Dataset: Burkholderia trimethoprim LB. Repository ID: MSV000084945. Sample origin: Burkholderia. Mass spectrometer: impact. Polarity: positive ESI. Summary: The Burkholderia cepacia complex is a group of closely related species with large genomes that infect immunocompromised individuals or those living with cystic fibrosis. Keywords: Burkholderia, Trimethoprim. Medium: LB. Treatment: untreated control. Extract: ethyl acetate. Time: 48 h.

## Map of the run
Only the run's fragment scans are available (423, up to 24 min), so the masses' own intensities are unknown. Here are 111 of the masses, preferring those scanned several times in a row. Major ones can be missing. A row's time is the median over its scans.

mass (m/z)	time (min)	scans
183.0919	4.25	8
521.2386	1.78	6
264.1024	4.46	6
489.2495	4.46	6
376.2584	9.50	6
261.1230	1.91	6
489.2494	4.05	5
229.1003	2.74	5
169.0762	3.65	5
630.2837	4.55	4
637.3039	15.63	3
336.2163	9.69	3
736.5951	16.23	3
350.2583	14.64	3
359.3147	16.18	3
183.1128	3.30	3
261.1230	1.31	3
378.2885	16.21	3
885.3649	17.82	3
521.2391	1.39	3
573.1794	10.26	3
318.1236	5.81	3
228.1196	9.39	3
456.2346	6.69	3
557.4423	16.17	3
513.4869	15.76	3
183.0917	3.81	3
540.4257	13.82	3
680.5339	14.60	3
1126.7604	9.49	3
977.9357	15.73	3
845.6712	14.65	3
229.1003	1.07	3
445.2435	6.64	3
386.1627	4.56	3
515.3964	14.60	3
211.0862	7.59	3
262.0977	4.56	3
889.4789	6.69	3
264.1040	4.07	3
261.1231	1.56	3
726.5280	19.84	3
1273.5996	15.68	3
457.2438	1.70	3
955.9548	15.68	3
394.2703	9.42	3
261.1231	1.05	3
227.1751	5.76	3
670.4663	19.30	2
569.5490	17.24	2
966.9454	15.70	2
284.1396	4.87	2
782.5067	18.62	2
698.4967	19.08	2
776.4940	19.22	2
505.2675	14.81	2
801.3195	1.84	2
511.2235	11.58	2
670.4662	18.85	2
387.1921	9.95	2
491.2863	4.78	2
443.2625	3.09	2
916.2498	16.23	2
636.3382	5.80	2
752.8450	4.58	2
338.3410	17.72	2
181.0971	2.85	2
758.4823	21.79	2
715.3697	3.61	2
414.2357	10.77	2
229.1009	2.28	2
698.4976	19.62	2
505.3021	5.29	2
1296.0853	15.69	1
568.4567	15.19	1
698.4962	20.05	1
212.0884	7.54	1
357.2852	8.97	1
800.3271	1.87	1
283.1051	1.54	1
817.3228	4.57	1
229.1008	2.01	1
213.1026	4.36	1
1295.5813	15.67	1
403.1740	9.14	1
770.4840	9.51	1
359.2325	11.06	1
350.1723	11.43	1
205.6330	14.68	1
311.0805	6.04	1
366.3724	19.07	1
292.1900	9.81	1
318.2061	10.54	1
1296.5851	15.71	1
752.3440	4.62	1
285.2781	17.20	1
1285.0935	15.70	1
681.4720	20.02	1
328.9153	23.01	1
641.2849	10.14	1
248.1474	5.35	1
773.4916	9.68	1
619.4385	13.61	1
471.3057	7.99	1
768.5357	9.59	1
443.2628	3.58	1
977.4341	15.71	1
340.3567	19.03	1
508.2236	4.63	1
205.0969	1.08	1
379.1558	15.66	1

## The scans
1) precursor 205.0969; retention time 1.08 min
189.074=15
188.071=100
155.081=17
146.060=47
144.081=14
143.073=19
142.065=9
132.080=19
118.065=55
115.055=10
Tryptophan, C11H12N2O2, [M+H]+, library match (level 2). SMILES NC(Cc1c[nH]c2ccccc12)C(=O)O. Class: Indoles and derivatives.
Peaks: 115.055 C9H7+ (C2H6N2O2 lost); 118.065 C8H8N+ (C3H5NO2 lost); 132.080 C9H10N+ (C2H3NO2 lost); 142.065 C10H8N+ (CH5NO2 lost); 143.073 C10H9N+•; 144.081 C10H10N+ (CH3NO2 lost); 146.060 C9H8NO+ (C2H5NO lost); 188.071 C11H10NO2+ (NH3 lost)

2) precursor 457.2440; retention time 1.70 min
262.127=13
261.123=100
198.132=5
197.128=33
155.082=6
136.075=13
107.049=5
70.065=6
[M+H]+ of C24H32N4O5; a weak lead is Mabetailiamide, CC(C)C1NC(=O)C2CCCN2C(=O)C(Cc2ccc(O)cc2)NC(=O)C2CCCN2C1=O or something close to it. Confidence 0.60. Likely class: Carboxylic acids and derivatives.
Peaks: 70.065 C4H8N+; 107.049 C7H7O+; 136.075 C8H10NO+; 155.082 C7H11N2O2+; 197.128 C10H17N2O2+; 261.123 C14H17N2O3+

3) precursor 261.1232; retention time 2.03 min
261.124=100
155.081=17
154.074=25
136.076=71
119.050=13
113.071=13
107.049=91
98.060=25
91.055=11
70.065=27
[M+H]+ of cyclo(tyrosyl-prolyl) (C14H16N2O3); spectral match. O=C1C(Cc2ccc(O)cc2)N=C(O)C2CCCN12 Regioisomers cannot be ruled out by MS2. (Organic acids and derivatives / Carboxylic acids and derivatives).
Peaks: 70.065 C4H8N+ pyrrolinium (proline/pyrrolidine immonium); 91.055 C7H7+ benzyl/tropylium; 98.060 C5H8NO+; 107.049 C7H7O+ hydroxybenzyl; 113.071 C5H9N2O+; 119.050 C8H7O+; 136.076 C8H10NO+ tyrosine immonium; 154.074 C7H10N2O2+•; 155.081 C7H11N2O2+; 261.124 C14H17N2O3+ (precursor)

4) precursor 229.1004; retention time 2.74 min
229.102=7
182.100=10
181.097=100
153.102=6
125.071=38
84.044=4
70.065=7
[M+H]+ of C10H16N2O2S; a weak lead is cyclo(methionylpropyl), CSCCC1NC(=O)C2CCCN2C1=O or something close to it. Confidence 0.60.
Peaks: 70.065 C4H8N+; 84.044 C4H6NO+; 125.071 C6H9N2O+; 153.102 C8H13N2O+ (C2H4OS lost); 181.097 C9H13N2O2+ (CH4S lost); 229.102 C10H17N2O2S+ (precursor)

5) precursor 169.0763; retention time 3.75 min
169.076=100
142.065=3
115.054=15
Tentatively Norharman, c1ccc2c(c1)[nH]c1cnccc12 (C11H8N2, [M+H]+). Confidence 0.54. Likely class: Indoles and derivatives.
Peaks: 115.054 C9H7+ (C2H2N2 lost); 142.065 C10H8N+ (HCN lost); 169.076 C11H9N2+ (precursor)
Structure candidates for C11H8N2 [M+H]+, most likely first: 0.54 Norharman, c1ccc2c(c1)[nH]c1cnccc12; 0.04 5-Carboline, c1ccc2c(c1)[nH]c1ccncc12; 0.42 other

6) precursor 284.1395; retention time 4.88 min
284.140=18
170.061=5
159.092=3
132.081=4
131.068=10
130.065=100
Level 2: cyclo(L-Trp-L-Pro) | C16H17N3O2 | [M+H]+ | O=C1NC(Cc2c[nH]c3ccccc23)C(=O)N2CCCC12. Class: Organic acids and derivatives > Carboxylic acids and derivatives.
Peaks: 130.065 C9H8N+ indolylmethyl (quinolinium); 132.081 C9H10N+; 159.092 C10H11N2+ tryptophan immonium; 170.061 C11H8NO+; 284.140 C16H18N3O2+ (precursor)

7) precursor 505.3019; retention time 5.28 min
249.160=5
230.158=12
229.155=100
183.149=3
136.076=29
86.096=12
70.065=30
[M+H]+ of C26H40N4O6; a weak lead is CCC(C)C(NC(=O)C1CCCN1C(=O)C(NC(=O)C(N)Cc1ccc(O)cc1)C(C)CC)C(=O)O or something close to it. Confidence 0.53.
Peaks: 70.065 C4H8N+; 86.096 C5H12N+; 136.076 C8H10NO+; 229.155 C11H21N2O3+; 249.160 C14H21N2O2+

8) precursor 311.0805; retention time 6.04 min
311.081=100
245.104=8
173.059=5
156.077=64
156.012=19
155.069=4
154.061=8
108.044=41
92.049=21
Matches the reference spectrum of Sulfadimethoxine. Formula C12H14N4O4S, ion [M+H]+, structure COc1cc(NS(=O)(=O)c2ccc(N)cc2)nc(OC)n1. The spectrum does not separate it from Sulfadoxine (COc1ncnc(NS(=O)(=O)c2ccc(N)cc2)c1OC). Compound class: Benzene and substituted derivatives.
Peaks: 92.049 C6H6N+; 108.044 C6H6NO+; 154.061 C6H8N3O2+; 156.012 C6H6NO2S+; 156.077 C6H10N3O2+; 245.104 C12H13N4O2+ (H2O2S lost); 311.081 C12H15N4O4S+ (precursor)

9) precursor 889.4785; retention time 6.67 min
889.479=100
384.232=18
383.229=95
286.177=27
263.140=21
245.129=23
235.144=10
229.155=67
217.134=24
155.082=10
[M+H]+ of C46H64N8O10; a weak lead is CCC(C)C(NC(=O)C1CCCN1C(=O)CNC(=O)C1CCCN1C(=O)C(Cc1ccccc1)NC(=O)C1CCCN1C(=O)C(Cc1ccc(O)cc1)NC(=O)C(N)C(C)C)C(=O)O or something close to it. Confidence 0.51. Likely class: Carboxylic acids and derivatives.
Peaks: 155.082 C7H11N2O2+; 217.134 C13H17N2O+; 229.155 C11H21N2O3+; 235.144 C13H19N2O2+; 245.129 C14H17N2O2+; 263.140 C14H19N2O3+; 889.479 C46H65N8O10+ (precursor)
Structure candidates for C46H64N8O10 [M+H]+, most likely first: 0.21 CCC(C)C(NC(=O)C1CCCN1C(=O)CNC(=O)C1CCCN1C(=O)C(Cc1ccccc1)NC(=O)C1CCCN1C(=O)C(Cc1ccc(O)cc1)NC(=O)C(N)C(C)C)C(=O)O; 0.03 CCC(C)C(NC(=O)C1CCCN1C(=O)CNC(=O)C1CCCN1C(=O)C(Cc1ccccc1)NC(=O)C1CCCN1C(=O)C(NC(=O)C(N)Cc1ccc(O)cc1)C(C)C)C(=O)O (in silico); 0.76 other

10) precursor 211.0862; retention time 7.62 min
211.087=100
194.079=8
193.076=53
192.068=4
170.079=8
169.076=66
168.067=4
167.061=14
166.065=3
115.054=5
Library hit: 1-acetyl beta carboline; C13H10N2O; [M+H]+; CC(=O)c1nccc2c1[nH]c1ccccc12. No standard was run, so an isomer is possible. (Harmala alkaloids).
Peaks: 166.065 C12H8N+ (CH3NO lost); 167.061 C11H7N2+ (C2H4O lost); 169.076 C11H9N2+ (C2H2O lost); 193.076 C13H9N2+ (H2O lost); 211.087 C13H11N2O+ (precursor)

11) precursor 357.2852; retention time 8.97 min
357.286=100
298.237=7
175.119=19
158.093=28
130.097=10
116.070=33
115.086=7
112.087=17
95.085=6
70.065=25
Formula C18H36N4O3, ion [M+H]+. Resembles Arg-C12:0 (C(=O)(CCCCCCCCCCC)NC(CCCN=C(N)N)C(=O)O) but not peak for peak; possibly an isomer. The spectrum does not place double bonds or branches. Belongs to Organic acids and derivatives > Carboxylic acids and derivatives.
Peaks: 70.065 C4H8N+; 95.085 C7H11+; 112.087 C5H10N3+; 115.086 C5H11N2O+; 116.070 C5H10NO2+; 130.097 C5H12N3O+; 158.093 C6H12N3O2+; 175.119 C6H15N4O2+; 298.237 C17H32NO3+ (CH5N3 lost); 357.286 C18H37N4O3+ (precursor)

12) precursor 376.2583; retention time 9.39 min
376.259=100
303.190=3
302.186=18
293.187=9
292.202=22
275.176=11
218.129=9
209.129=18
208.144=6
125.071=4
[M+H]+ of C21H33N3O3, probably CC(C)(C)C(=O)Nc1cc(NC(=O)C(C)(C)C)cc(NC(=O)C(C)(C)C)c1. Confidence 0.71. Likely class: Benzene and substituted derivatives.
Peaks: 125.071 C6H9N2O+; 208.144 C11H18N3O+; 209.129 C11H17N2O2+; 218.129 C12H16N3O+; 275.176 C16H23N2O2+; 292.202 C16H26N3O2+ (C5H8O lost); 293.187 C16H25N2O3+ (C5H9N lost); 302.186 C17H24N3O2+ (C4H10O lost); 376.259 C21H34N3O3+ (precursor)
Structure candidates for C21H33N3O3 [M+H]+, most likely first: 0.71 CC(C)(C)C(=O)Nc1cc(NC(=O)C(C)(C)C)cc(NC(=O)C(C)(C)C)c1; 0.29 other

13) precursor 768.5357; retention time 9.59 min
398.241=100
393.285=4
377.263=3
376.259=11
Tentatively CC(C)(C)C(=O)Nc1cc(NC(=O)C(C)(C)C)cc(NC(=O)C(C)(C)C)c1 (C21H33N3O3, [2M+NH4]+). This ion alone may not settle the call. Confidence 0.62.
Peaks: 376.259 C21H34N3O3+; 398.241 C18H32N5O5+

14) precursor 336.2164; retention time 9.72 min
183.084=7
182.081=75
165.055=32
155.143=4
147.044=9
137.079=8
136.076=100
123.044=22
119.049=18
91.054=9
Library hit: C10:0 N-Acyl Tyrosine; C19H29NO4; [M+H]+; CCCCCCCCCC(=O)NC(Cc1ccc(O)cc1)C(=O)O. Belongs to Organic acids and derivatives / Carboxylic acids and derivatives.
Peaks: 91.054 C7H7+ benzyl/tropylium; 119.049 C8H7O+; 123.044 C7H7O2+; 136.076 C8H10NO+ tyrosine immonium; 147.044 C9H7O2+; 155.143 C10H19O+; 165.055 C9H9O3+; 182.081 C9H12NO3+

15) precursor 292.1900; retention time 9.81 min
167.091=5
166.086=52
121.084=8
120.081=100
[M+H]+ of C17H25NO3, probably Phe-C8:0, CCCCCCCC(=O)NC(Cc1ccccc1)C(=O)O. Confidence 0.71. Likely class: Carboxylic acids and derivatives.
Peaks: 120.081 C8H10N+ phenylalanine immonium; 166.086 C9H12NO2+
Structure candidates for C17H25NO3 [M+H]+, most likely first: 0.71 Phe-C8:0, CCCCCCCC(=O)NC(Cc1ccccc1)C(=O)O; 0.29 other

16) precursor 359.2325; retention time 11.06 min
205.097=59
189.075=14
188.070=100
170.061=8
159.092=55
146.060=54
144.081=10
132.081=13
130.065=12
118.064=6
C21H30N2O3, seen as [M+H]+. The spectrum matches C10:0 N-Acyl Tryptophan, CCCCCCCCCC(=O)NC(Cc1c[nH]c2ccccc12)C(=O)O (MSI level 2).
Peaks: 118.064 C8H8N+; 130.065 C9H8N+ indolylmethyl (quinolinium); 132.081 C9H10N+; 144.081 C10H10N+; 146.060 C9H8NO+; 159.092 C10H11N2+ tryptophan immonium; 170.061 C11H8NO+; 188.070 C11H10NO2+; 205.097 C11H13N2O2+

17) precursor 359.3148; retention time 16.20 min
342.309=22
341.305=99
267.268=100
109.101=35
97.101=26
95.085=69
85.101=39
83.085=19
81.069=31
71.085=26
[M+H]+ of C21H42O4. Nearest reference: MG 18:0; the fit is partial. Branching and the place of the chain on the backbone are not determined. Belongs to monoacylglycerol.
Peaks: 71.085 C5H11+; 81.069 C6H9+; 83.085 C6H11+; 85.101 C6H13+; 95.085 C7H11+; 97.101 C7H13+; 109.101 C8H13+; 267.268 C18H35O+ (C3H8O3 lost); 341.305 C21H41O3+ (H2O lost)

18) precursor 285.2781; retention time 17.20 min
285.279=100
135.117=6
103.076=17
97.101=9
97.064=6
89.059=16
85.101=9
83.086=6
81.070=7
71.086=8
[M+H]+ of C18H36O2; a weak lead is stearic acid, CCCCCCCCCCCCCCCCCC(=O)O or something close to it. Confidence 0.55. Likely class: Fatty Acyls.
Peaks: 71.086 C5H11+; 81.070 C6H9+; 83.086 C6H11+; 85.101 C6H13+; 97.064 C6H9O+; 97.101 C7H13+; 103.076 C5H11O2+; 135.117 C10H15+; 285.279 C18H37O2+ (precursor)

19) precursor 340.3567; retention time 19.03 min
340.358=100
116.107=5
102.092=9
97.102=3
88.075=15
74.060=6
[M+H]+ of C22H45NO; a weak lead is Docosanamide, CCCCCCCCCCCCCCCCCCCCCC(N)=O or something close to it. Confidence 0.69. Likely class: Fatty Acyls.
Peaks: 74.060 C3H8NO+; 88.075 C4H10NO+; 97.102 C7H13+; 102.092 C5H12NO+; 116.107 C6H14NO+; 340.358 C22H46NO+ (precursor)

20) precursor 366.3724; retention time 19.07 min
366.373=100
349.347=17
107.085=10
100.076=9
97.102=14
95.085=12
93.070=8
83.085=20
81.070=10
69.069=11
Tentatively the lipid FA 24:1 amide (C24H47NO, [M+H]+). Confidence 0.57.
Peaks: 69.069 C5H9+; 81.070 C6H9+; 83.085 C6H11+; 93.070 C7H9+; 95.085 C7H11+; 97.102 C7H13+; 100.076 C5H10NO+; 107.085 C8H11+; 349.347 C24H45O+ (NH3 lost); 366.373 C24H48NO+ (precursor)

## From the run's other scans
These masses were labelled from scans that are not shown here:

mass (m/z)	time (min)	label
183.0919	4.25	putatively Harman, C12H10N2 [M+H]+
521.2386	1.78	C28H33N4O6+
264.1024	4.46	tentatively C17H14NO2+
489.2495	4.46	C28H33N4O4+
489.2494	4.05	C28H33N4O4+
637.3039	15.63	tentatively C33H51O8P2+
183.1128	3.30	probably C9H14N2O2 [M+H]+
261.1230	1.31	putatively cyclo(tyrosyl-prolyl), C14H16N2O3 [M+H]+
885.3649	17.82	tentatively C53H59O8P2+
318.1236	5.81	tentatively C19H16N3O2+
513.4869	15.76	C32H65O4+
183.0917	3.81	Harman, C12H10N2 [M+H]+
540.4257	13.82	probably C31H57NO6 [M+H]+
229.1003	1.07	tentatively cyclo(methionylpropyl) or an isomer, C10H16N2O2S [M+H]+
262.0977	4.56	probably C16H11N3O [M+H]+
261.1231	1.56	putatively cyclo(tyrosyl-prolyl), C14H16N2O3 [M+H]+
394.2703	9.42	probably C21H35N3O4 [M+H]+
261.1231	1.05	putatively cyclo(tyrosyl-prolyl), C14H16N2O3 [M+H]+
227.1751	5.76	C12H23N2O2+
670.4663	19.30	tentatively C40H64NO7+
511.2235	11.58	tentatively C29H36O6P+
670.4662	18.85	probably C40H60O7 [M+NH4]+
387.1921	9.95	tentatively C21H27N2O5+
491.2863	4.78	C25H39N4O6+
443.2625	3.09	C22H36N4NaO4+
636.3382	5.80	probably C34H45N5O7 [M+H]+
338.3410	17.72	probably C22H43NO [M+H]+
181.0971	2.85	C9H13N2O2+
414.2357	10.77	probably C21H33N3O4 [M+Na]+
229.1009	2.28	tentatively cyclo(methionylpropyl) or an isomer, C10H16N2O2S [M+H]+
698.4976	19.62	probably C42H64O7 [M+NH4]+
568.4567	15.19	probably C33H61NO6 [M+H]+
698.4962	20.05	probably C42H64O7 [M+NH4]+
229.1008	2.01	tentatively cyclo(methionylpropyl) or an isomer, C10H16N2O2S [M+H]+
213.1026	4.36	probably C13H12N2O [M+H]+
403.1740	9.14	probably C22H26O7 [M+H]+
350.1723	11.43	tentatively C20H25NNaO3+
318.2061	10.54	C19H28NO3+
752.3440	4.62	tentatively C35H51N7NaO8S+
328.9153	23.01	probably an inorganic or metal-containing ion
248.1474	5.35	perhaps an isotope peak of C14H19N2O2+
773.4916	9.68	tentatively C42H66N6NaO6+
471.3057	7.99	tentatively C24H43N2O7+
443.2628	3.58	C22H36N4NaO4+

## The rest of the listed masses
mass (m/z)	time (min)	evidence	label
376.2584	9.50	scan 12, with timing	likely CC(C)(C)C(=O)Nc1cc(NC(=O)C(C)(C)C)cc(NC(=O)C(C)(C)C)c1, C21H33N3O3 [M+H]+, usually a lab contaminant, though it may just be [M+H-H2O]+ of the molecule that gives 394.2703 (C21H35N3O4)
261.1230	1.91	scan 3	putatively cyclo(tyrosyl-prolyl), C14H16N2O3 [M+H]+
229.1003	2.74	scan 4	tentatively cyclo(methionylpropyl) or an isomer, C10H16N2O2S [M+H]+
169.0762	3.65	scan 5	tentatively Norharman, C11H8N2 [M+H]+
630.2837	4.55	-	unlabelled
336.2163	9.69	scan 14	putatively C10:0 N-Acyl Tyrosine, C19H29NO4 [M+H]+
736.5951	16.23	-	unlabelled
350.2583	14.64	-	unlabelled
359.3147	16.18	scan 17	tentatively MG 18:0 or an isomer, C21H42O4 [M+H]+
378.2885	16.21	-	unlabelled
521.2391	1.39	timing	probably [2M+H]+ of the molecule that gives 261.1230 (putatively cyclo(tyrosyl-prolyl))
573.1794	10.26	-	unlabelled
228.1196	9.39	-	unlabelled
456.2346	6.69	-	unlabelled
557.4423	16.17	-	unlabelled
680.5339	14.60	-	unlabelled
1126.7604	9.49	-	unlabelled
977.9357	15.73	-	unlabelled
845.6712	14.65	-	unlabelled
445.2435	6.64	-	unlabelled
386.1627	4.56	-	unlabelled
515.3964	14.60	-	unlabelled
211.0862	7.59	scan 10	putatively 1-acetyl beta carboline, C13H10N2O [M+H]+
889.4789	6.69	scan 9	tentatively CCC(C)C(NC(=O)C1CCCN1C(=O)CNC(=O)C1CCCN1C(=O)C(Cc1ccccc1)NC(=O)C1CCCN1C(=O)C(Cc1ccc(O)cc1)NC(=O)C(N)C(C)C)C(=O)O or an isomer, C46H64N8O10 [M+H]+
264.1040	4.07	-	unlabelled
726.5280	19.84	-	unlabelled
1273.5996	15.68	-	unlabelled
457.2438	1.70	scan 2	tentatively Mabetailiamide or an isomer, C24H32N4O5 [M+H]+
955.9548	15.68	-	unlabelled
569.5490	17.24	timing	probably [2M+H]+ of the molecule that gives 285.2781 (tentatively stearic acid or an isomer)
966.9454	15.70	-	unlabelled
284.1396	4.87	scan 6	putatively cyclo(L-Trp-L-Pro), C16H17N3O2 [M+H]+
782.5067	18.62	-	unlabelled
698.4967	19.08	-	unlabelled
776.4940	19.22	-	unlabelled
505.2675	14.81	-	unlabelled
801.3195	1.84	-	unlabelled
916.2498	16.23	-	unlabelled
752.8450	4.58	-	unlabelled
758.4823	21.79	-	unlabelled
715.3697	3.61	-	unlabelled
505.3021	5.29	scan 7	tentatively CCC(C)C(NC(=O)C1CCCN1C(=O)C(NC(=O)C(N)Cc1ccc(O)cc1)C(C)CC)C(=O)O or an isomer, C26H40N4O6 [M+H]+
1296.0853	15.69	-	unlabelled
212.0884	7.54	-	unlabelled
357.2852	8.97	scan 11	tentatively Arg-C12:0 or an isomer, C18H36N4O3 [M+H]+
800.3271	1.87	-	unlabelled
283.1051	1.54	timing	probably [M+Na]+ of the molecule that gives 261.1231 (putatively cyclo(tyrosyl-prolyl))
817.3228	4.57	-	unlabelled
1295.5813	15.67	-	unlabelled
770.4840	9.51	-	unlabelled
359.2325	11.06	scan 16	putatively C10:0 N-Acyl Tryptophan, C21H30N2O3 [M+H]+
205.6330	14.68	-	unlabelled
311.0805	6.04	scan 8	putatively Sulfadimethoxine or an isomer, C12H14N4O4S [M+H]+, often an added standard
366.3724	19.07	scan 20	tentatively FA 24:1 amide, C24H47NO [M+H]+, usually a lab contaminant
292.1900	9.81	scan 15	likely Phe-C8:0, C17H25NO3 [M+H]+
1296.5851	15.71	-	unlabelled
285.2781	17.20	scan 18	tentatively stearic acid or an isomer, C18H36O2 [M+H]+
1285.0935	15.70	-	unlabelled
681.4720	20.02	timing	probably [M+H]+ of the molecule that gives 698.4962 (C42H64O7)
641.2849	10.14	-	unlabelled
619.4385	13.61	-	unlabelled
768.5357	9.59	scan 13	tentatively CC(C)(C)C(=O)Nc1cc(NC(=O)C(C)(C)C)cc(NC(=O)C(C)(C)C)c1, C21H33N3O3 [2M+NH4]+, usually a lab contaminant
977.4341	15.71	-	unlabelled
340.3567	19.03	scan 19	tentatively Docosanamide or an isomer, C22H45NO [M+H]+, usually a lab contaminant
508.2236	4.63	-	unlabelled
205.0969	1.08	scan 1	putatively Tryptophan, C11H12N2O2 [M+H]+
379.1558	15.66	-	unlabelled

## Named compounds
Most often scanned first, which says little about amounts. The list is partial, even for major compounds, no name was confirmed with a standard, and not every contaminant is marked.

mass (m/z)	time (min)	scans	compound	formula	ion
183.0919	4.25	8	putatively Harman	C12H10N2	[M+H]+
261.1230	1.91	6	putatively cyclo(tyrosyl-prolyl)	C14H16N2O3	[M+H]+
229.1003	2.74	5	tentatively cyclo(methionylpropyl) or an isomer	C10H16N2O2S	[M+H]+
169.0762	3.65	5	tentatively Norharman	C11H8N2	[M+H]+
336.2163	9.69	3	putatively C10:0 N-Acyl Tyrosine	C19H29NO4	[M+H]+
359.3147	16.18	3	tentatively MG 18:0 or an isomer	C21H42O4	[M+H]+
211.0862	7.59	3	putatively 1-acetyl beta carboline	C13H10N2O	[M+H]+
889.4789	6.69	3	tentatively CCC(C)C(NC(=O)C1CCCN1C(=O)CNC(=O)C1CCCN1C(=O)C(Cc1ccccc1)NC(=O)C1CCCN1C(=O)C(Cc1ccc(O)cc1)NC(=O)C(N)C(C)C)C(=O)O or an isomer	C46H64N8O10	[M+H]+
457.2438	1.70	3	tentatively Mabetailiamide or an isomer	C24H32N4O5	[M+H]+
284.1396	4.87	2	putatively cyclo(L-Trp-L-Pro)	C16H17N3O2	[M+H]+
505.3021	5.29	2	tentatively CCC(C)C(NC(=O)C1CCCN1C(=O)C(NC(=O)C(N)Cc1ccc(O)cc1)C(C)CC)C(=O)O or an isomer	C26H40N4O6	[M+H]+
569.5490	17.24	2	tentatively stearic acid or an isomer	C18H36O2	probably [2M+H]+
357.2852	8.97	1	tentatively Arg-C12:0 or an isomer	C18H36N4O3	[M+H]+
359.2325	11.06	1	putatively C10:0 N-Acyl Tryptophan	C21H30N2O3	[M+H]+
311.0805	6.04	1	putatively Sulfadimethoxine or an isomer, often an added standard	C12H14N4O4S	[M+H]+
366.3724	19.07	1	tentatively FA 24:1 amide, usually a lab contaminant	C24H47NO	[M+H]+
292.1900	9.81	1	likely Phe-C8:0	C17H25NO3	[M+H]+
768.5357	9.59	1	tentatively CC(C)(C)C(=O)Nc1cc(NC(=O)C(C)(C)C)cc(NC(=O)C(C)(C)C)c1, usually a lab contaminant	C21H33N3O3	[2M+NH4]+
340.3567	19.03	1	tentatively Docosanamide or an isomer, usually a lab contaminant	C22H45NO	[M+H]+
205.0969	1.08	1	putatively Tryptophan	C11H12N2O2	[M+H]+